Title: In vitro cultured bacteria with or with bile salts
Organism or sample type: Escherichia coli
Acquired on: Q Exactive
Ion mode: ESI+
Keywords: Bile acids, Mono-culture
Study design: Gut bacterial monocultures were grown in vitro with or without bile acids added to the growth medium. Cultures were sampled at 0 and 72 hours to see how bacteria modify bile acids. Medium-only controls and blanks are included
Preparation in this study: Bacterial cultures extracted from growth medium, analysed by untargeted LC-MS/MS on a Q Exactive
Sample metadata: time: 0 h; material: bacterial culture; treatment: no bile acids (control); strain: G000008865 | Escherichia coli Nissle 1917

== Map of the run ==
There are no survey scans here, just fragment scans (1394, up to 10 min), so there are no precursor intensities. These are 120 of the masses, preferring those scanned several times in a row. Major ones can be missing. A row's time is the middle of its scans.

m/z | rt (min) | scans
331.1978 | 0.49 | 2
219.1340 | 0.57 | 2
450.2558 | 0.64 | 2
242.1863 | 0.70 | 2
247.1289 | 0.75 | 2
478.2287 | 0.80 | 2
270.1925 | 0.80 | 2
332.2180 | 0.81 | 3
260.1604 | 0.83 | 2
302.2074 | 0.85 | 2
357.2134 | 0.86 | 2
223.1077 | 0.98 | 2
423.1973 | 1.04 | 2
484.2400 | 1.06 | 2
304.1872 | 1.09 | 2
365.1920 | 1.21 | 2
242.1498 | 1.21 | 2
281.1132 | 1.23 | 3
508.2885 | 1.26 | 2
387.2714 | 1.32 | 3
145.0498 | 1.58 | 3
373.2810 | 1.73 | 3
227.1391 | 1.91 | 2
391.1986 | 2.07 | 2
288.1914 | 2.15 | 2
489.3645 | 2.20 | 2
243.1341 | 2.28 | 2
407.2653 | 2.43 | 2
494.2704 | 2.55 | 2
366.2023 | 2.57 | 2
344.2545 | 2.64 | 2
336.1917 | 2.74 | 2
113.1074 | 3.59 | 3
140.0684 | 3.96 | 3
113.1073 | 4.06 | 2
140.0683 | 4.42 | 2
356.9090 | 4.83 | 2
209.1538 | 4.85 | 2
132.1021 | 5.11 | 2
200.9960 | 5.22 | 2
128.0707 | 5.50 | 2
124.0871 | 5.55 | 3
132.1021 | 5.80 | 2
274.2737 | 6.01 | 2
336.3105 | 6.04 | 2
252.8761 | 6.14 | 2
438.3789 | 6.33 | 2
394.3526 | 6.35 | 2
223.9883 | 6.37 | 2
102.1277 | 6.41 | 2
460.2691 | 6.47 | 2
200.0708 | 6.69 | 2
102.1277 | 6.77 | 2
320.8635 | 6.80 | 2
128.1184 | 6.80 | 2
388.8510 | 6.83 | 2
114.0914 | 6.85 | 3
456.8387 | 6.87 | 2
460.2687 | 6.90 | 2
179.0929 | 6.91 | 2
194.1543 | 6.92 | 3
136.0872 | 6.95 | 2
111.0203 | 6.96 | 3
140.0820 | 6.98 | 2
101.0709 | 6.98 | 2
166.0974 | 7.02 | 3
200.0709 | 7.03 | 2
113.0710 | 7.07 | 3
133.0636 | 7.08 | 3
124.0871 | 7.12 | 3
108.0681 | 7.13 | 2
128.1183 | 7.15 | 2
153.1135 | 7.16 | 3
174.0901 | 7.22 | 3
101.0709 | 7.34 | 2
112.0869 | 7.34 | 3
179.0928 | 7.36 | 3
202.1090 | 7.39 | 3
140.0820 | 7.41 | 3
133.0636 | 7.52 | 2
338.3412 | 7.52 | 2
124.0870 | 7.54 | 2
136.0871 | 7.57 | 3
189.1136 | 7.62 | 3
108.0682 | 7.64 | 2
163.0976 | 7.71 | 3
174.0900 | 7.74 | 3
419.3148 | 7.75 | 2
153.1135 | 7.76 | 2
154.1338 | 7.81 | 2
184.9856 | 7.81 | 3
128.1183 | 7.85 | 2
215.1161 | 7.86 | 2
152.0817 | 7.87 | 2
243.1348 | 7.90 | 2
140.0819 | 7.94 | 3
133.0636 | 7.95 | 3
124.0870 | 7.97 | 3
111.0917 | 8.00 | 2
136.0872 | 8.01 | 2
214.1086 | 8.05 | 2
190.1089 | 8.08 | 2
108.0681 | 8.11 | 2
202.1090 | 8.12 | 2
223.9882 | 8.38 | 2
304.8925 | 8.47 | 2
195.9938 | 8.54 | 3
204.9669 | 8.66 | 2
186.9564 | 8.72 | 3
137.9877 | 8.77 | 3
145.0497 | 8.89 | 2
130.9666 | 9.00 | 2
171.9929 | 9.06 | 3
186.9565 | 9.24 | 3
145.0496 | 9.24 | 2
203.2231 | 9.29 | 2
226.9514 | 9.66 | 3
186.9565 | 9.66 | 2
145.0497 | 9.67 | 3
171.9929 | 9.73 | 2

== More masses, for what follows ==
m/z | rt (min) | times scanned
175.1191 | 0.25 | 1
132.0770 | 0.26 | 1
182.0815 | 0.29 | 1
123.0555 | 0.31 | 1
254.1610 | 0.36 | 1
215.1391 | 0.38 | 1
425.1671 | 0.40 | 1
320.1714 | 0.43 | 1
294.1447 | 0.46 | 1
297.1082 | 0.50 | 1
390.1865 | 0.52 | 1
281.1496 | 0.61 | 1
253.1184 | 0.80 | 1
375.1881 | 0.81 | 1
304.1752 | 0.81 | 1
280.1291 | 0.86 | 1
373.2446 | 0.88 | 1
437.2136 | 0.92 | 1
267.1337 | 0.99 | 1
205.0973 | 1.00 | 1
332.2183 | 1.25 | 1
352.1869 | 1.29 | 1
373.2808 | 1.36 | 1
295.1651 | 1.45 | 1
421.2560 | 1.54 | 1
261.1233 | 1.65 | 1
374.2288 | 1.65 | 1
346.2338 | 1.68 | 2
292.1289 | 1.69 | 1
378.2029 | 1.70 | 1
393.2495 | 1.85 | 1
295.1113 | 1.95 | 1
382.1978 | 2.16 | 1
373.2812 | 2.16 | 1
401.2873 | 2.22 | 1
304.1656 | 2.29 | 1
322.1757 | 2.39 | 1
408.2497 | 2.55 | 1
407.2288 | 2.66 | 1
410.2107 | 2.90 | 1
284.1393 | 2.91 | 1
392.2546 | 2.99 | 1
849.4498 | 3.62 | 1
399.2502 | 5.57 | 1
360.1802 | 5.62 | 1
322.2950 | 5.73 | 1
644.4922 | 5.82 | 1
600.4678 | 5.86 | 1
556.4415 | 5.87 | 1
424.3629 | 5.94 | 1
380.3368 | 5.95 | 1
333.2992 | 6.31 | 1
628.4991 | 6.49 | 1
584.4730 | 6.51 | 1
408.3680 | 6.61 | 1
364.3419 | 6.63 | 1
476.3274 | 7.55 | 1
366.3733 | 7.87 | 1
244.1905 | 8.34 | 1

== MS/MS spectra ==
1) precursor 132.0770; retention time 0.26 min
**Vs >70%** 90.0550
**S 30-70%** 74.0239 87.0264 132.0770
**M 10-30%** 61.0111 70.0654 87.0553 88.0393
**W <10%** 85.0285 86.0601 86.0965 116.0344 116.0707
Tentatively Creatine, CN(CC(=O)O)C(=N)N (C4H9N3O2, [M+H]+). Class: Carboxylic acids and derivatives.
Peak assignments: 74.0239 C2H4NO2+; 87.0553 C3H7N2O+; 88.0393 C3H6NO2+; 90.0550 C3H8NO2+; 132.0770 C4H10N3O2+ precursor
Possible structures for C4H9N3O2 [M+H]+ (probability): Creatine, CN(CC(=O)O)C(=N)N, p=0.61; 2-carbamimidamidopropanoic acid, CC(NC(=N)N)C(=O)O, p=0.08; none of these, p=0.31

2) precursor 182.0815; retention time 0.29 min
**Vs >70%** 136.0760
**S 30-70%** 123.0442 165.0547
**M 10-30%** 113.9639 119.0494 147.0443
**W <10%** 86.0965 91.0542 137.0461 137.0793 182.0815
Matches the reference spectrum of Tyrosine. Formula C9H11NO3, ion [M+H]+, structure NC(Cc1ccc(O)cc1)C(=O)O. Regioisomers cannot be ruled out by MS2. Belongs to Organic acids and derivatives / Carboxylic acids and derivatives.
Peak assignments: 91.0542 C7H7+; 119.0494 C8H7O+; 123.0442 C7H7O2+; 136.0760 C8H10NO+; 147.0443 C9H7O2+; 165.0547 C9H9O3+; 182.0815 C9H12NO3+ precursor

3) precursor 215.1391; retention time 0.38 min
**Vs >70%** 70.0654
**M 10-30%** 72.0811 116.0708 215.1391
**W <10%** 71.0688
Putatively H-Pro-Val-OH (C10H18N2O3, [M+H]+): CC(C)C(NC(=O)C1CCCN1)C(=O)O. Belongs to Carboxylic acids and derivatives.
Peak assignments: 70.0654 C4H8N+ pyrrolinium (proline/pyrrolidine immonium); 72.0811 C4H10N+ valine immonium; 116.0708 C5H10NO2+; 215.1391 C10H19N2O3+ precursor

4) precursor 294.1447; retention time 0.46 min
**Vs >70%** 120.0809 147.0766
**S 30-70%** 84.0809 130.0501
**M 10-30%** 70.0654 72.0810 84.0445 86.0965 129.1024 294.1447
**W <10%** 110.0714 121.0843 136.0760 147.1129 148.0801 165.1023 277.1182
Formula C14H19N3O4, ion [M+H]+. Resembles Phe-Gln (NC(=O)CCC(NC(=O)C(N)Cc1ccccc1)C(=O)O) but not peak for peak; possibly an isomer. Compound class: Organic acids and derivatives / Carboxylic acids and derivatives.
Peak assignments: 84.0445 C4H6NO+; 84.0809 C5H10N+; 86.0965 C5H12N+; 120.0809 C8H10N+; 129.1024 C6H13N2O+; 130.0501 C5H8NO3+; 147.0766 C5H11N2O3+; 147.1129 C6H15N2O2+; 165.1023 C9H13N2O+; 277.1182 C14H17N2O4+; 294.1447 C14H20N3O4+ precursor

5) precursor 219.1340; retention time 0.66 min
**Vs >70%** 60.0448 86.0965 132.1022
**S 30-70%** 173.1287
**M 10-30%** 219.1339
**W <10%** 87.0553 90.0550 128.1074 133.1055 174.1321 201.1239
Putatively Serylleucine (C9H18N2O4, [M+H]+): C(O)C(N)C(=O)NC(CC(C)C)C(=O)O The isomer Ser-Ile (CCC(C)C(NC(=O)C(N)CO)C(=O)O) fits about as well. Class: Organic acids and derivatives > Carboxylic acids and derivatives.
Peak assignments: 60.0448 C2H6NO+; 86.0965 C5H12N+; 87.0553 C3H7N2O+; 90.0550 C3H8NO2+; 128.1074 C7H14NO+; 132.1022 C6H14NO2+; 173.1287 C8H17N2O2+; 201.1239 C9H17N2O3+; 219.1339 C9H19N2O4+ precursor

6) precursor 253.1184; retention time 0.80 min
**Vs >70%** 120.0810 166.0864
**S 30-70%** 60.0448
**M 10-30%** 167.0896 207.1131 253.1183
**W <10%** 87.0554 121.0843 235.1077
Ser-phe, C12H16N2O4, [M+H]+, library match (level 2). SMILES O=C(NC(Cc1ccccc1)C(=O)O)C(N)CO. Class: Organic acids and derivatives / Carboxylic acids and derivatives.
Peak assignments: 60.0448 C2H6NO+; 87.0554 C3H7N2O+; 120.0810 C8H10N+ phenylalanine immonium; 166.0864 C9H12NO2+; 207.1131 C11H15N2O2+; 235.1077 C12H15N2O3+; 253.1183 C12H17N2O4+ precursor

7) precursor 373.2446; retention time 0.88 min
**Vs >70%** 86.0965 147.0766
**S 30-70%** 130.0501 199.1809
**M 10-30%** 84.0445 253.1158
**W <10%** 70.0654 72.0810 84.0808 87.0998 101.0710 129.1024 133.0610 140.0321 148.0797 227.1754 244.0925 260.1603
Tentatively Ile-Ile-Gln, CCC(C)C(N)C(=O)NC(C(=O)NC(CCC(N)=O)C(=O)O)C(C)CC or a related isomer (C17H32N4O5, [M+H]+).
Peak assignments: 70.0654 C4H8N+; 72.0810 C4H10N+; 84.0445 C4H6NO+; 84.0808 C5H10N+; 86.0965 C5H12N+; 101.0710 C4H9N2O+; 129.1024 C6H13N2O+; 130.0501 C5H8NO3+; 133.0610 C4H9N2O3+; 147.0766 C5H11N2O3+; 199.1809 C11H23N2O+; 227.1754 C12H23N2O2+; 244.0925 C9H14N3O5+; 260.1603 C11H22N3O4+
Possible structures for C17H32N4O5 [M+H]+ (probability): Ile-Ile-Gln, CCC(C)C(N)C(=O)NC(C(=O)NC(CCC(N)=O)C(=O)O)C(C)CC, p=0.12; Ile-Leu-Gln, CCC(C)C(N)C(=O)NC(CC(C)C)C(=O)NC(CCC(N)=O)C(=O)O, p=0.04; Leu-Leu-Gln, CC(C)CC(N)C(=O)NC(CC(C)C)C(=O)NC(CCC(N)=O)C(=O)O, p=0.03; none of these, p=0.81

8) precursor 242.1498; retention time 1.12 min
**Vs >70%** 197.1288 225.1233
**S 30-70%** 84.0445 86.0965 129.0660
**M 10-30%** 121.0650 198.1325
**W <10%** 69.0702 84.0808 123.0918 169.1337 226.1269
Tentatively CC(C)CC1NC(=O)C(CCC(N)=O)NC1=O or a related isomer (C11H19N3O3, [M+H]+). Class: Carboxylic acids and derivatives.
Peak assignments: 69.0702 C5H9+; 84.0445 C4H6NO+; 84.0808 C5H10N+; 86.0965 C5H12N+; 121.0650 C8H9O+; 123.0918 C7H11N2+; 129.0660 C5H9N2O2+; 169.1337 C9H17N2O+; 197.1288 C10H17N2O2+; 225.1233 C11H17N2O3+

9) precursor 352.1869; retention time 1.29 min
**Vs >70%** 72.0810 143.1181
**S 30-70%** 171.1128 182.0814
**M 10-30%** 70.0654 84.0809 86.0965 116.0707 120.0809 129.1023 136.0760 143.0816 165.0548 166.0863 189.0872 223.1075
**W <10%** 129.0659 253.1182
Tentatively Ala-Val-Tyr, CC(N)C(=O)NC(C(=O)NC(Cc1ccc(O)cc1)C(=O)O)C(C)C or a related isomer (C17H25N3O5, [M+H]+). Class: Polypeptides.
Peak assignments: 70.0654 C4H8N+; 72.0810 C4H10N+; 84.0809 C5H10N+; 86.0965 C5H12N+; 116.0707 C5H10NO2+; 120.0809 C8H10N+; 129.0659 C5H9N2O2+; 129.1023 C6H13N2O+; 136.0760 C8H10NO+; 143.0816 C6H11N2O2+; 143.1181 C7H15N2O+; 165.0548 C9H9O3+; 166.0863 C9H12NO2+; 171.1128 C8H15N2O2+; 182.0814 C9H12NO3+; 189.0872 C7H13N2O4+; 223.1075 C11H15N2O3+; 253.1182 C12H17N2O4+

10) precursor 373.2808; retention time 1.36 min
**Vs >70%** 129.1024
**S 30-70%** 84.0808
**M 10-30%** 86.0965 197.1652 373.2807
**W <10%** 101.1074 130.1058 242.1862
Tentatively Leu-Lys-Leu, CC(C)CC(N)C(=O)NC(CCCCN)C(=O)NC(CC(C)C)C(=O)O or a related isomer (C18H36N4O4, [M+H]+). Class: Polypeptides.
Peak assignments: 84.0808 C5H10N+; 86.0965 C5H12N+; 101.1074 C5H13N2+; 129.1024 C6H13N2O+; 197.1652 C11H21N2O+; 242.1862 C12H24N3O2+; 373.2807 C18H37N4O4+ precursor

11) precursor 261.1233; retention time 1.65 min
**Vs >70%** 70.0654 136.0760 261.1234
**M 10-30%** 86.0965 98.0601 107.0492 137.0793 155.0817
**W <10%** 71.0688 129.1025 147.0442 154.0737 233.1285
Putatively cyclo(tyrosyl-prolyl) (C14H16N2O3, [M+H]+): O=C1C(Cc2ccc(O)cc2)N=C(O)C2CCCN12. Class: Organic acids and derivatives > Carboxylic acids and derivatives.
Peak assignments: 70.0654 C4H8N+ pyrrolinium (proline/pyrrolidine immonium); 98.0601 C5H8NO+; 107.0492 C7H7O+ hydroxybenzyl; 136.0760 C8H10NO+ tyrosine immonium; 147.0442 C9H7O2+; 155.0817 C7H11N2O2+; 233.1285 C13H17N2O2+; 261.1234 C14H17N2O3+ precursor

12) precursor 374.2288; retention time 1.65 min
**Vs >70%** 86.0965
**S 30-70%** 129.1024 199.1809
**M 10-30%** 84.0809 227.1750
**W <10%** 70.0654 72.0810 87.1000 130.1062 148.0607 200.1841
Tentatively Ile-Ile-Glu, CCC(C)C(N)C(=O)NC(C(=O)NC(CCC(=O)O)C(=O)O)C(C)CC or a related isomer (C17H31N3O6, [M+H]+).
Peak assignments: 70.0654 C4H8N+; 72.0810 C4H10N+; 84.0809 C5H10N+; 86.0965 C5H12N+; 129.1024 C6H13N2O+; 148.0607 C5H10NO4+; 199.1809 C11H23N2O+; 227.1750 C12H23N2O2+
Possible structures for C17H31N3O6 [M+H]+ (probability): Ile-Ile-Glu, CCC(C)C(N)C(=O)NC(C(=O)NC(CCC(=O)O)C(=O)O)C(C)CC, p=0.16; Leu-Leu-Glu, CC(C)CC(N)C(=O)NC(CC(C)C)C(=O)NC(CCC(=O)O)C(=O)O, p=0.10; Ile-Leu-Glu, CCC(C)C(N)C(=O)NC(CC(C)C)C(=O)NC(CCC(=O)O)C(=O)O, p=0.07; Leu-Ile-Glu, CCC(C)C(NC(=O)C(N)CC(C)C)C(=O)NC(CCC(=O)O)C(=O)O, p=0.05; none of these, p=0.62

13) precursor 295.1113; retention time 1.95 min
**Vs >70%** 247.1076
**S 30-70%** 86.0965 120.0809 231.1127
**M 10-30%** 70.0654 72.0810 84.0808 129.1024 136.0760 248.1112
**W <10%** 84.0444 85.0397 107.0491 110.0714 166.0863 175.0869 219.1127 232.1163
Tentatively CSCCC1NC(=O)C(Cc2ccc(O)cc2)NC1=O or a related isomer (C14H18N2O3S, [M+H]+).
Peak assignments: 70.0654 C4H8N+; 72.0810 C4H10N+; 84.0444 C4H6NO+; 84.0808 C5H10N+; 85.0397 C3H5N2O+; 86.0965 C5H12N+; 107.0491 C7H7O+; 120.0809 C8H10N+; 129.1024 C6H13N2O+; 136.0760 C8H10NO+; 166.0863 C9H12NO2+; 175.0869 C10H11N2O+; 219.1127 C12H15N2O2+; 231.1127 C13H15N2O2+; 247.1076 C13H15N2O3+

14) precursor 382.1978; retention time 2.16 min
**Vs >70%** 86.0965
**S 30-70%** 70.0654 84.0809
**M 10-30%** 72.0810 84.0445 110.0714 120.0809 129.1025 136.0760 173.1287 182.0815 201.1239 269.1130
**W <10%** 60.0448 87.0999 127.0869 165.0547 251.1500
Tentatively Ile-Ser-Tyr, CCC(C)C(N)C(=O)NC(CO)C(=O)NC(Cc1ccc(O)cc1)C(=O)O or a related isomer (C18H27N3O6, [M+H]+). Class: Polypeptides.
Peak assignments: 60.0448 C2H6NO+; 70.0654 C4H8N+; 72.0810 C4H10N+; 84.0445 C4H6NO+; 84.0809 C5H10N+; 86.0965 C5H12N+; 110.0714 C5H8N3+; 120.0809 C8H10N+; 127.0869 C6H11N2O+; 129.1025 C6H13N2O+; 136.0760 C8H10NO+; 165.0547 C9H9O3+; 173.1287 C8H17N2O2+; 182.0815 C9H12NO3+; 201.1239 C9H17N2O3+; 251.1500 C11H23O6+; 269.1130 C12H17N2O5+
Possible structures for C18H27N3O6 [M+H]+ (probability): Ile-Ser-Tyr, CCC(C)C(N)C(=O)NC(CO)C(=O)NC(Cc1ccc(O)cc1)C(=O)O, p=0.14; Leu-Ser-Tyr, CC(C)CC(N)C(=O)NC(CO)C(=O)NC(Cc1ccc(O)cc1)C(=O)O, p=0.04; none of these, p=0.82

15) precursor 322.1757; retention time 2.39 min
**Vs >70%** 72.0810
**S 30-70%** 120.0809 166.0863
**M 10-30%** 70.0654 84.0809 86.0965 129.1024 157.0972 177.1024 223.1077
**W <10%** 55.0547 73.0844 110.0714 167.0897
Tentatively Val-Gly-Phe, CC(C)C(N)C(=O)NCC(=O)NC(Cc1ccccc1)C(=O)O or a related isomer (C16H23N3O4, [M+H]+). Class: Polypeptides.
Peak assignments: 55.0547 C4H7+; 70.0654 C4H8N+; 72.0810 C4H10N+; 84.0809 C5H10N+; 86.0965 C5H12N+; 110.0714 C5H8N3+; 120.0809 C8H10N+; 129.1024 C6H13N2O+; 157.0972 C7H13N2O2+; 166.0863 C9H12NO2+; 177.1024 C10H13N2O+; 223.1077 C11H15N2O3+

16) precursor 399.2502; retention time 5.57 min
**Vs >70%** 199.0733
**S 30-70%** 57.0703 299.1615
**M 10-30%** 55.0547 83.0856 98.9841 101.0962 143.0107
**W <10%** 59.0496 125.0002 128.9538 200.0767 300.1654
Best structure, with high confidence: Tri(butoxyethyl)phosphate, CCCCOCCOP(=O)(OCCOCCCC)OCCOCCCC (C18H39O7P, [M+H]+). Class: Organic phosphoric acids and derivatives.
Peak assignments: 55.0547 C4H7+; 57.0703 C4H9+; 59.0496 C3H7O+; 83.0856 C6H11+; 98.9841 H4O4P+; 101.0962 C6H13O+; 125.0002 C2H6O4P+; 143.0107 C2H8O5P+; 199.0733 C6H16O5P+; 299.1615 C12H28O6P+
Possible structures for C18H39O7P [M+H]+ (probability): Tri(butoxyethyl)phosphate, CCCCOCCOP(=O)(OCCOCCCC)OCCOCCCC, p=0.96; none of these, p=0.04

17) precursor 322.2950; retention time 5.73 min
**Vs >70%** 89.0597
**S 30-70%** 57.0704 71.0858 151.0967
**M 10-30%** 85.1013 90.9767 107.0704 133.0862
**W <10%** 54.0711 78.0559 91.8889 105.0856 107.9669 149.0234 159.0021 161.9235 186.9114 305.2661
[M+NH4]+ of C17H36O4; probably 2-[2-(2-undecoxyethoxy)ethoxy]ethanol, CCCCCCCCCCCOCCOCCOCCO or a near isomer. Class: Organooxygen compounds.
Peak assignments: 57.0704 C4H9+; 71.0858 C5H11+; 85.1013 C6H13+; 107.0704 C4H11O3+; 151.0967 C6H15O4+

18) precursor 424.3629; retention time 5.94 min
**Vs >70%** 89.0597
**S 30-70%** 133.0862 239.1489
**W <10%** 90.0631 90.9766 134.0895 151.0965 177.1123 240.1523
[M+NH4]+ of C22H46O6; probably Laureth-5, CCCCCCCCCCCCOCCOCCOCCOCCOCCO or a near isomer. Class: Organooxygen compounds.
Peak assignments: 151.0965 C6H15O4+; 239.1489 C10H23O6+
Possible structures for C22H46O6 [M+NH4]+ (probability): Laureth-5, CCCCCCCCCCCCOCCOCCOCCOCCOCCO, p=0.49; CCCCCCCCCCC(C)OCCOCCOCCOCCOCCO, p=0.17; CCCCCCCCCC(CC)OCCOCCOCCOCCOCCO, p=0.09; CCCCCCCC(CCCC)OCCOCCOCCOCCOCCO, p=0.04; none of these, p=0.21

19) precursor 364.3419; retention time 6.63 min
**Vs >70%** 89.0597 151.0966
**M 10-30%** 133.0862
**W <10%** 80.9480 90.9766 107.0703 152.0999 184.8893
Tentatively 2-[2-(2-tetradecoxyethoxy)ethoxy]ethanol, CCCCCCCCCCCCCCOCCOCCOCCO or a related isomer (C20H42O4, [M+NH4]+). Class: Organooxygen compounds.
Peak assignments: 107.0703 C4H11O3+; 151.0966 C6H15O4+

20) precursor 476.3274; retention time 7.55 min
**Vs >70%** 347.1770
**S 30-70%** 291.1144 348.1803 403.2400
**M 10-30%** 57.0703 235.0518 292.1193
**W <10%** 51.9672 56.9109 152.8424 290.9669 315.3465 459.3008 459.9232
Tentatively bis(2,4-ditert-butylphenyl) hydrogen phosphite, CC(C)(C)c1ccc(OP(O)Oc2ccc(C(C)(C)C)cc2C(C)(C)C)c(C(C)(C)C)c1 (C28H43O3P, [M+NH4]+). Class: Benzene and substituted derivatives.
Peak assignments: 57.0703 C4H9+; 235.0518 C12H12O3P+; 291.1144 C16H20O3P+; 347.1770 C20H28O3P+; 403.2400 C24H36O3P+
Possible structures for C28H43O3P [M+NH4]+ (probability): bis(2,4-ditert-butylphenyl) hydrogen phosphite, CC(C)(C)c1ccc(OP(O)Oc2ccc(C(C)(C)C)cc2C(C)(C)C)c(C(C)(C)C)c1, p=0.57; none of these, p=0.43

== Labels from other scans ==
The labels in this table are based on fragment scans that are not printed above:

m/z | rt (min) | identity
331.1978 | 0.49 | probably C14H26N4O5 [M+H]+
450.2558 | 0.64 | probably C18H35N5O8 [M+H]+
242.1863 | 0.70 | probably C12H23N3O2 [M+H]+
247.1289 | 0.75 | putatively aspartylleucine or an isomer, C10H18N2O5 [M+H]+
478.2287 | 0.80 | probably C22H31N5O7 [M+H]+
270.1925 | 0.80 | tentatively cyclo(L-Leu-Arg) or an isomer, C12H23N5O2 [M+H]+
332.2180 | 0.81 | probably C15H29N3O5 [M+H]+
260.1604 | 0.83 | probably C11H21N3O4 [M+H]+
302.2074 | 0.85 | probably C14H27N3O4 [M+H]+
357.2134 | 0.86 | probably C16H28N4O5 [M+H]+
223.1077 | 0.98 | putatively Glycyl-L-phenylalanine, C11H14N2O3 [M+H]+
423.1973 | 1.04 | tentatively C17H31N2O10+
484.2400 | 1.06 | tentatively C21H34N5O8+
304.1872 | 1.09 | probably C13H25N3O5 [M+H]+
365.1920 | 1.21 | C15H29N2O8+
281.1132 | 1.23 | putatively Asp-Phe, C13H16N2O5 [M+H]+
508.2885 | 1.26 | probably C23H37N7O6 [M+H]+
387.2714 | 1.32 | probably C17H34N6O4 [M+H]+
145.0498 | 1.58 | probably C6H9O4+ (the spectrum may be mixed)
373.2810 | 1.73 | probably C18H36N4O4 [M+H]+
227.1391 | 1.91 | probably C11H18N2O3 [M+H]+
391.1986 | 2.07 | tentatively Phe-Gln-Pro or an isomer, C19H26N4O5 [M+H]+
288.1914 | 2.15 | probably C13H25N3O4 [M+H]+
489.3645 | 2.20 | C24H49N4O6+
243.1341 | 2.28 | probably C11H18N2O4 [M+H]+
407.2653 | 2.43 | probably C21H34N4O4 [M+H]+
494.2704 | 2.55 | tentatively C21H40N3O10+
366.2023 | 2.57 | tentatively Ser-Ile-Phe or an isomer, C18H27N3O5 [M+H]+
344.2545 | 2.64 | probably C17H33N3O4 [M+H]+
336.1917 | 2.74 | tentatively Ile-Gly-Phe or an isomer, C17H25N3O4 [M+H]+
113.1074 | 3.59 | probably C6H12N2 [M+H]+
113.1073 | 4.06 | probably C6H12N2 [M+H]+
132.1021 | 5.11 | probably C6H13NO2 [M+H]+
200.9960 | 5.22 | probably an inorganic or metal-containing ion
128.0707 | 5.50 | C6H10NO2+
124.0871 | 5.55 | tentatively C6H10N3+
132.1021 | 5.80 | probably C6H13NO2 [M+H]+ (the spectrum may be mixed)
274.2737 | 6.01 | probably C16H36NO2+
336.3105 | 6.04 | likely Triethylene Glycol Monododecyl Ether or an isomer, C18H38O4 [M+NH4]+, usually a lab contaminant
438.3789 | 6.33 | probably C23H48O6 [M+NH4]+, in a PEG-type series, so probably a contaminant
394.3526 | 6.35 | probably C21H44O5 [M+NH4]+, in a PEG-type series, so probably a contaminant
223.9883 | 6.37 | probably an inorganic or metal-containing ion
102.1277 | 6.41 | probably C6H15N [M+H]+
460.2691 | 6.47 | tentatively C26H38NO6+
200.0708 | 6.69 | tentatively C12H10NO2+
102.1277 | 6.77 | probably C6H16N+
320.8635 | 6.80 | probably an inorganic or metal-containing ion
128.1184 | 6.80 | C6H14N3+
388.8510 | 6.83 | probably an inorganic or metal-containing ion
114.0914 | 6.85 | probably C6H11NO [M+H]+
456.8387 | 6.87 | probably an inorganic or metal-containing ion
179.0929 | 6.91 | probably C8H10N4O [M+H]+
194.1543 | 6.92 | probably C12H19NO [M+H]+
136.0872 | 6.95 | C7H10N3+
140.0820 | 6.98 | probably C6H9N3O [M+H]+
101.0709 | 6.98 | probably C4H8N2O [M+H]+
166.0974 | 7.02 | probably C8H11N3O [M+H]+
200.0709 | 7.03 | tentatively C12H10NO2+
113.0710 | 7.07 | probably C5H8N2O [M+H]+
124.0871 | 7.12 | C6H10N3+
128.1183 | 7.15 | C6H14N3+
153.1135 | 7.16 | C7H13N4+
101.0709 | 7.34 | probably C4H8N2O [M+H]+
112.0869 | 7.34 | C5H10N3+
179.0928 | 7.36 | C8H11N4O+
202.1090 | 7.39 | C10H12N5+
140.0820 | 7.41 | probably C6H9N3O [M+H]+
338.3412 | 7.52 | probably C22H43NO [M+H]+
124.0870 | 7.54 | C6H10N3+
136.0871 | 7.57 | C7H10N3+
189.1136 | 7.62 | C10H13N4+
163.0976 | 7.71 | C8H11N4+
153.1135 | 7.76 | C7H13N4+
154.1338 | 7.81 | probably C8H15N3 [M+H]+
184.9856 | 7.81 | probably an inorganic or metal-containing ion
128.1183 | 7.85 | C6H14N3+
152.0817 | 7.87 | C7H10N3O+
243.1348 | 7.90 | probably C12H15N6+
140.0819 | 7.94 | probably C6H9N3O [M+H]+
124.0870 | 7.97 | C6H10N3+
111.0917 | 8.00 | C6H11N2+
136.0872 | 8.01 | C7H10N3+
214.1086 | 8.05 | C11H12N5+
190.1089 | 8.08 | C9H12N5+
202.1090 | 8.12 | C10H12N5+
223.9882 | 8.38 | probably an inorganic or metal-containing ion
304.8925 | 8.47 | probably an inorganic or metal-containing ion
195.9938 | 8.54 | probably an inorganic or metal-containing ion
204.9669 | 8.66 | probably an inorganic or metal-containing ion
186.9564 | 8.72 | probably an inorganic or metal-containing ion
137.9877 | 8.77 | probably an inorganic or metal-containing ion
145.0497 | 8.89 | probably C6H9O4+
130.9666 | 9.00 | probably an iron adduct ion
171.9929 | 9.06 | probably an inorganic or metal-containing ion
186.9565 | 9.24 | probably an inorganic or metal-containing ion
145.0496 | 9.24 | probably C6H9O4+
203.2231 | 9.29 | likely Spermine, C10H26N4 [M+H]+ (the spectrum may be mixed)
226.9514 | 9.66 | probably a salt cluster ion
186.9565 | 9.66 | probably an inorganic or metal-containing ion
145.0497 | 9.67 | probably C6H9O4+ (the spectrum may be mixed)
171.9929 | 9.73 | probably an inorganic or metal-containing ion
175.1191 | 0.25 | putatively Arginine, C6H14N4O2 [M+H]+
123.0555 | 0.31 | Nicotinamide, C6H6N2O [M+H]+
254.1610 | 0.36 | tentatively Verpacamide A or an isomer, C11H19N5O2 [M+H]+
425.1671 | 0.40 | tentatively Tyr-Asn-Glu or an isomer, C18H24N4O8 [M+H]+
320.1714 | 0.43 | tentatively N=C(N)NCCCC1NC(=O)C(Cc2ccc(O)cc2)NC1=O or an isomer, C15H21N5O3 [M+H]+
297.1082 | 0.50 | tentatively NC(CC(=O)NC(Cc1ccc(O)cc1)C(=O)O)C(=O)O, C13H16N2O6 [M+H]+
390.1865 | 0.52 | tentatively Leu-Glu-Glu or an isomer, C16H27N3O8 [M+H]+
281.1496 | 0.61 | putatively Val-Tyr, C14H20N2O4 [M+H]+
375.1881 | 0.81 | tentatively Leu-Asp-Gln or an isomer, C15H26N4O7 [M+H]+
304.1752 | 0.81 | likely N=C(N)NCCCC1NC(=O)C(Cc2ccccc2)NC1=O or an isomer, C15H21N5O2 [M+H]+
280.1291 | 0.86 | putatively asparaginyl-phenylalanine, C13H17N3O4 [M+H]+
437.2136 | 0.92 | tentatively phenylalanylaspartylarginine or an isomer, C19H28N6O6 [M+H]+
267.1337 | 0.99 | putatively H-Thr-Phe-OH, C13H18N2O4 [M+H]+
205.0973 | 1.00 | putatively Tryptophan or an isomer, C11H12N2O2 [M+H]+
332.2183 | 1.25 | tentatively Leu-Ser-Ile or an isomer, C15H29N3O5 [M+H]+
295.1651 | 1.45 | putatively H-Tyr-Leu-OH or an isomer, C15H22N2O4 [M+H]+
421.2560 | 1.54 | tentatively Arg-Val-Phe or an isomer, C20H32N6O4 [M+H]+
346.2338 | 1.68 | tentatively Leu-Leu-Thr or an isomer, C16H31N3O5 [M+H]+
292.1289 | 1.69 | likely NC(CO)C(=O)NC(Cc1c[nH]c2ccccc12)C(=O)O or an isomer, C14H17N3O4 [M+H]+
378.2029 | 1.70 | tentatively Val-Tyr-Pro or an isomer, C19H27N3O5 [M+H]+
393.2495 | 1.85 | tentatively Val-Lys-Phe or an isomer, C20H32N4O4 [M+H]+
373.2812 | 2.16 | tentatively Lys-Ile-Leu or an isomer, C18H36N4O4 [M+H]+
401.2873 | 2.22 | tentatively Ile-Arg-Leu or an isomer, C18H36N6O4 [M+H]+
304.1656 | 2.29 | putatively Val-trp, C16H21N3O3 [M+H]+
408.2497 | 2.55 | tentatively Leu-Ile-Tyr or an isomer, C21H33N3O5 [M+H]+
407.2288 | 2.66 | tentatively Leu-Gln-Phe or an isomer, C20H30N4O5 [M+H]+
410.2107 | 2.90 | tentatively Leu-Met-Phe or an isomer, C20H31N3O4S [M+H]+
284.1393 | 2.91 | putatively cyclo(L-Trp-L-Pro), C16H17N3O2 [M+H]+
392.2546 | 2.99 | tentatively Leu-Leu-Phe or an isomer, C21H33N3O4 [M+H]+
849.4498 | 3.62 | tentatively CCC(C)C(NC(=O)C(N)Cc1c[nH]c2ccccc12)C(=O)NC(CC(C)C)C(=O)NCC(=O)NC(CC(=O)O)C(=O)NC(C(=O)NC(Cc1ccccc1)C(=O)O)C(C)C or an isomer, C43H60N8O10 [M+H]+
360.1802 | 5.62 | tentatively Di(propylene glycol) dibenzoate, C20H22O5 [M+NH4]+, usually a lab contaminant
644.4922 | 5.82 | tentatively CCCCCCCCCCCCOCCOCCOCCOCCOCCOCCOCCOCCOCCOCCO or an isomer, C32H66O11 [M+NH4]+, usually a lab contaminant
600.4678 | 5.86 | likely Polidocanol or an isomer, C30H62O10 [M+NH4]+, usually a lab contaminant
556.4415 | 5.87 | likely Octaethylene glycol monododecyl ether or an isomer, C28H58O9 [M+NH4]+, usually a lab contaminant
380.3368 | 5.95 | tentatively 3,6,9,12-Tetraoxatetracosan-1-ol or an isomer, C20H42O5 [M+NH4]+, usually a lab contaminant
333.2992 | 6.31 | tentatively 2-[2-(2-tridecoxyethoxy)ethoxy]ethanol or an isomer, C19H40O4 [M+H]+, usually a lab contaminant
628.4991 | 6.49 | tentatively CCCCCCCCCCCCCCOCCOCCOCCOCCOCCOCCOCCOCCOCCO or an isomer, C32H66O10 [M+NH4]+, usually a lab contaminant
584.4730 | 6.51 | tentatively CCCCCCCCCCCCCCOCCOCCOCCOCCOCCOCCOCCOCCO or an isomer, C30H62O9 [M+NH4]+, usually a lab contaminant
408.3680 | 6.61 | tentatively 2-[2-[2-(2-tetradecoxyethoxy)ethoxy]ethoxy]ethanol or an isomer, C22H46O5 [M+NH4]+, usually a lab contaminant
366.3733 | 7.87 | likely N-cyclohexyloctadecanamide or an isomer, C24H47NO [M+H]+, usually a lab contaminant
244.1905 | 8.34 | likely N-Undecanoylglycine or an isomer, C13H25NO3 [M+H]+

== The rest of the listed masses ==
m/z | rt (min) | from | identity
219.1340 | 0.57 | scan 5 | putatively Serylleucine or an isomer, C9H18N2O4 [M+H]+
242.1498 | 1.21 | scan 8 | tentatively CC(C)CC1NC(=O)C(CCC(N)=O)NC1=O or an isomer, C11H19N3O3 [M+H]+
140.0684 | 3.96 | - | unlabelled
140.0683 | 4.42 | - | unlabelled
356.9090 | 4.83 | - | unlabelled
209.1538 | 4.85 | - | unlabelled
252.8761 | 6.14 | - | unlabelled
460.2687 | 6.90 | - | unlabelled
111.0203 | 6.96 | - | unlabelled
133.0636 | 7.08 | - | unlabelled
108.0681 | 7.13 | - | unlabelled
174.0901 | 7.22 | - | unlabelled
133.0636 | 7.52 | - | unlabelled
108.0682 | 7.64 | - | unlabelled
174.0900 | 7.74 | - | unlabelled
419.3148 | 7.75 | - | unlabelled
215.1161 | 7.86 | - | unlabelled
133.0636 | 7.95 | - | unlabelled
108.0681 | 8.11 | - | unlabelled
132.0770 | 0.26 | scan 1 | tentatively Creatine, C4H9N3O2 [M+H]+
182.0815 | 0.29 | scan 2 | putatively Tyrosine, C9H11NO3 [M+H]+
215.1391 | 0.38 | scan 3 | putatively H-Pro-Val-OH, C10H18N2O3 [M+H]+
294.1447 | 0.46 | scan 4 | tentatively Phe-Gln or an isomer, C14H19N3O4 [M+H]+
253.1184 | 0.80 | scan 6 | putatively Ser-phe, C12H16N2O4 [M+H]+
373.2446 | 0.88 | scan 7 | tentatively Ile-Ile-Gln or an isomer, C17H32N4O5 [M+H]+
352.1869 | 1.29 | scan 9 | tentatively Ala-Val-Tyr or an isomer, C17H25N3O5 [M+H]+
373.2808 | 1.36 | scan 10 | tentatively Leu-Lys-Leu or an isomer, C18H36N4O4 [M+H]+
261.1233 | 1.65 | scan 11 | putatively cyclo(tyrosyl-prolyl), C14H16N2O3 [M+H]+
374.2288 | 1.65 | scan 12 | tentatively Ile-Ile-Glu or an isomer, C17H31N3O6 [M+H]+
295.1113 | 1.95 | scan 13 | tentatively CSCCC1NC(=O)C(Cc2ccc(O)cc2)NC1=O or an isomer, C14H18N2O3S [M+H]+
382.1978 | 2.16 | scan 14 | tentatively Ile-Ser-Tyr or an isomer, C18H27N3O6 [M+H]+
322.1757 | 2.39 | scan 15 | tentatively Val-Gly-Phe or an isomer, C16H23N3O4 [M+H]+
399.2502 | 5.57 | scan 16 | Tri(butoxyethyl)phosphate, C18H39O7P [M+H]+, usually a lab contaminant
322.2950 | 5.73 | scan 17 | likely 2-[2-(2-undecoxyethoxy)ethoxy]ethanol or an isomer, C17H36O4 [M+NH4]+, usually a lab contaminant
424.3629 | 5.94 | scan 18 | likely Laureth-5 or an isomer, C22H46O6 [M+NH4]+, usually a lab contaminant
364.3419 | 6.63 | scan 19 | tentatively 2-[2-(2-tetradecoxyethoxy)ethoxy]ethanol or an isomer, C20H42O4 [M+NH4]+, usually a lab contaminant
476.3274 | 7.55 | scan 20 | tentatively bis(2,4-ditert-butylphenyl) hydrogen phosphite, C28H43O3P [M+NH4]+, usually a lab contaminant

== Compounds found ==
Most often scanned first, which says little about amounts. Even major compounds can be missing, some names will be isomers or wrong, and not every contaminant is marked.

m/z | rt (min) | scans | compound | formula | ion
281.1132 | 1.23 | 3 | putatively Asp-Phe | C13H16N2O5 | [M+H]+
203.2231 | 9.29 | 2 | likely Spermine (the spectrum may be mixed) | C10H26N4 | [M+H]+
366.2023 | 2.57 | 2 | tentatively Ser-Ile-Phe or an isomer | C18H27N3O5 | [M+H]+
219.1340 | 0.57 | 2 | putatively Serylleucine or an isomer | C9H18N2O4 | [M+H]+
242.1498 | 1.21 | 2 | tentatively CC(C)CC1NC(=O)C(CCC(N)=O)NC1=O or an isomer | C11H19N3O3 | [M+H]+
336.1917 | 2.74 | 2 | tentatively Ile-Gly-Phe or an isomer | C17H25N3O4 | [M+H]+
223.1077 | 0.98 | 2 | putatively Glycyl-L-phenylalanine | C11H14N2O3 | [M+H]+
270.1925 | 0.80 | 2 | tentatively cyclo(L-Leu-Arg) or an isomer | C12H23N5O2 | [M+H]+
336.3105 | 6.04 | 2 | likely Triethylene Glycol Monododecyl Ether or an isomer, usually a lab contaminant | C18H38O4 | [M+NH4]+
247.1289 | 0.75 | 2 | putatively aspartylleucine or an isomer | C10H18N2O5 | [M+H]+
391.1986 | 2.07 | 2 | tentatively Phe-Gln-Pro or an isomer | C19H26N4O5 | [M+H]+
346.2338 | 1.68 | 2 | tentatively Leu-Leu-Thr or an isomer | C16H31N3O5 | [M+H]+
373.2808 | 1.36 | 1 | tentatively Leu-Lys-Leu or an isomer | C18H36N4O4 | [M+H]+
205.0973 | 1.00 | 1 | putatively Tryptophan or an isomer | C11H12N2O2 | [M+H]+
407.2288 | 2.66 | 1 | tentatively Leu-Gln-Phe or an isomer | C20H30N4O5 | [M+H]+
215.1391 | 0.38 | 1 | putatively H-Pro-Val-OH | C10H18N2O3 | [M+H]+
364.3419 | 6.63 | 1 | tentatively 2-[2-(2-tetradecoxyethoxy)ethoxy]ethanol or an isomer, usually a lab contaminant | C20H42O4 | [M+NH4]+
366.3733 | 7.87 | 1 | likely N-cyclohexyloctadecanamide or an isomer, usually a lab contaminant | C24H47NO | [M+H]+
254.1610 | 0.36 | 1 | tentatively Verpacamide A or an isomer | C11H19N5O2 | [M+H]+
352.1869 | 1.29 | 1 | tentatively Ala-Val-Tyr or an isomer | C17H25N3O5 | [M+H]+
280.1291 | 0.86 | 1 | putatively asparaginyl-phenylalanine | C13H17N3O4 | [M+H]+
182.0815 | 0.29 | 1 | putatively Tyrosine | C9H11NO3 | [M+H]+
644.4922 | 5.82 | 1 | tentatively CCCCCCCCCCCCOCCOCCOCCOCCOCCOCCOCCOCCOCCOCCO or an isomer, usually a lab contaminant | C32H66O11 | [M+NH4]+
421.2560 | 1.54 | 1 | tentatively Arg-Val-Phe or an isomer | C20H32N6O4 | [M+H]+
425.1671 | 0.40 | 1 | tentatively Tyr-Asn-Glu or an isomer | C18H24N4O8 | [M+H]+
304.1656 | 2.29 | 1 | putatively Val-trp | C16H21N3O3 | [M+H]+
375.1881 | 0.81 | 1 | tentatively Leu-Asp-Gln or an isomer | C15H26N4O7 | [M+H]+
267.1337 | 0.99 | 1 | putatively H-Thr-Phe-OH | C13H18N2O4 | [M+H]+
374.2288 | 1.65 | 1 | tentatively Ile-Ile-Glu or an isomer | C17H31N3O6 | [M+H]+
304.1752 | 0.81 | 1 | likely N=C(N)NCCCC1NC(=O)C(Cc2ccccc2)NC1=O or an isomer | C15H21N5O2 | [M+H]+
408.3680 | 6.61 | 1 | tentatively 2-[2-[2-(2-tetradecoxyethoxy)ethoxy]ethoxy]ethanol or an isomer, usually a lab contaminant | C22H46O5 | [M+NH4]+
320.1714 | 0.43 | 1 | tentatively N=C(N)NCCCC1NC(=O)C(Cc2ccc(O)cc2)NC1=O or an isomer | C15H21N5O3 | [M+H]+
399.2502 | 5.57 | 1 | Tri(butoxyethyl)phosphate, usually a lab contaminant | C18H39O7P | [M+H]+
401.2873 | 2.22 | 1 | tentatively Ile-Arg-Leu or an isomer | C18H36N6O4 | [M+H]+
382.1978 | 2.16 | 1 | tentatively Ile-Ser-Tyr or an isomer | C18H27N3O6 | [M+H]+
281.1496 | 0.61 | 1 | putatively Val-Tyr | C14H20N2O4 | [M+H]+
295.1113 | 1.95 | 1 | tentatively CSCCC1NC(=O)C(Cc2ccc(O)cc2)NC1=O or an isomer | C14H18N2O3S | [M+H]+
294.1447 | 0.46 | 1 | tentatively Phe-Gln or an isomer | C14H19N3O4 | [M+H]+
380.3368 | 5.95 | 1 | tentatively 3,6,9,12-Tetraoxatetracosan-1-ol or an isomer, usually a lab contaminant | C20H42O5 | [M+NH4]+
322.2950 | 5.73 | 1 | likely 2-[2-(2-undecoxyethoxy)ethoxy]ethanol or an isomer, usually a lab contaminant | C17H36O4 | [M+NH4]+
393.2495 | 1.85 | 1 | tentatively Val-Lys-Phe or an isomer | C20H32N4O4 | [M+H]+
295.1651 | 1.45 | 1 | putatively H-Tyr-Leu-OH or an isomer | C15H22N2O4 | [M+H]+
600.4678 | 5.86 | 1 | likely Polidocanol or an isomer, usually a lab contaminant | C30H62O10 | [M+NH4]+
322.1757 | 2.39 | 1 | tentatively Val-Gly-Phe or an isomer | C16H23N3O4 | [M+H]+
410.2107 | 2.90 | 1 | tentatively Leu-Met-Phe or an isomer | C20H31N3O4S | [M+H]+
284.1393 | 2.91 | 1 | putatively cyclo(L-Trp-L-Pro) | C16H17N3O2 | [M+H]+
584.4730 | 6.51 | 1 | tentatively CCCCCCCCCCCCCCOCCOCCOCCOCCOCCOCCOCCOCCO or an isomer, usually a lab contaminant | C30H62O9 | [M+NH4]+
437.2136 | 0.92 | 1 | tentatively phenylalanylaspartylarginine or an isomer | C19H28N6O6 | [M+H]+
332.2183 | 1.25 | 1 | tentatively Leu-Ser-Ile or an isomer | C15H29N3O5 | [M+H]+
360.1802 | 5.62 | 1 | tentatively Di(propylene glycol) dibenzoate, usually a lab contaminant | C20H22O5 | [M+NH4]+
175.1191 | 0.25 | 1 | putatively Arginine | C6H14N4O2 | [M+H]+
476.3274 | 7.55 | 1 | tentatively bis(2,4-ditert-butylphenyl) hydrogen phosphite, usually a lab contaminant | C28H43O3P | [M+NH4]+
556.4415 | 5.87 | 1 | likely Octaethylene glycol monododecyl ether or an isomer, usually a lab contaminant | C28H58O9 | [M+NH4]+
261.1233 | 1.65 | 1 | putatively cyclo(tyrosyl-prolyl) | C14H16N2O3 | [M+H]+
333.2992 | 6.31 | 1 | tentatively 2-[2-(2-tridecoxyethoxy)ethoxy]ethanol or an isomer, usually a lab contaminant | C19H40O4 | [M+H]+
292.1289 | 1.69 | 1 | likely NC(CO)C(=O)NC(Cc1c[nH]c2ccccc12)C(=O)O or an isomer | C14H17N3O4 | [M+H]+
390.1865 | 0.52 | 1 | tentatively Leu-Glu-Glu or an isomer | C16H27N3O8 | [M+H]+
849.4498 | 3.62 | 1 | tentatively CCC(C)C(NC(=O)C(N)Cc1c[nH]c2ccccc12)C(=O)NC(CC(C)C)C(=O)NCC(=O)NC(CC(=O)O)C(=O)NC(C(=O)NC(Cc1ccccc1)C(=O)O)C(C)C or an isomer | C43H60N8O10 | [M+H]+
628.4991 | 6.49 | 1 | tentatively CCCCCCCCCCCCCCOCCOCCOCCOCCOCCOCCOCCOCCOCCO or an isomer, usually a lab contaminant | C32H66O10 | [M+NH4]+
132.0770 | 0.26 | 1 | tentatively Creatine | C4H9N3O2 | [M+H]+
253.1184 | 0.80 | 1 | putatively Ser-phe | C12H16N2O4 | [M+H]+
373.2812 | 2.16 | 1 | tentatively Lys-Ile-Leu or an isomer | C18H36N4O4 | [M+H]+
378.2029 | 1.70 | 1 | tentatively Val-Tyr-Pro or an isomer | C19H27N3O5 | [M+H]+
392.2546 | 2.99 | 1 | tentatively Leu-Leu-Phe or an isomer | C21H33N3O4 | [M+H]+
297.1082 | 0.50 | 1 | tentatively NC(CC(=O)NC(Cc1ccc(O)cc1)C(=O)O)C(=O)O | C13H16N2O6 | [M+H]+
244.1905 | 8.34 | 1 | likely N-Undecanoylglycine or an isomer | C13H25NO3 | [M+H]+
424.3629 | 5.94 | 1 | likely Laureth-5 or an isomer, usually a lab contaminant | C22H46O6 | [M+NH4]+
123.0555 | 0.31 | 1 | Nicotinamide | C6H6N2O | [M+H]+
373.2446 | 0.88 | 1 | tentatively Ile-Ile-Gln or an isomer | C17H32N4O5 | [M+H]+
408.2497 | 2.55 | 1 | tentatively Leu-Ile-Tyr or an isomer | C21H33N3O5 | [M+H]+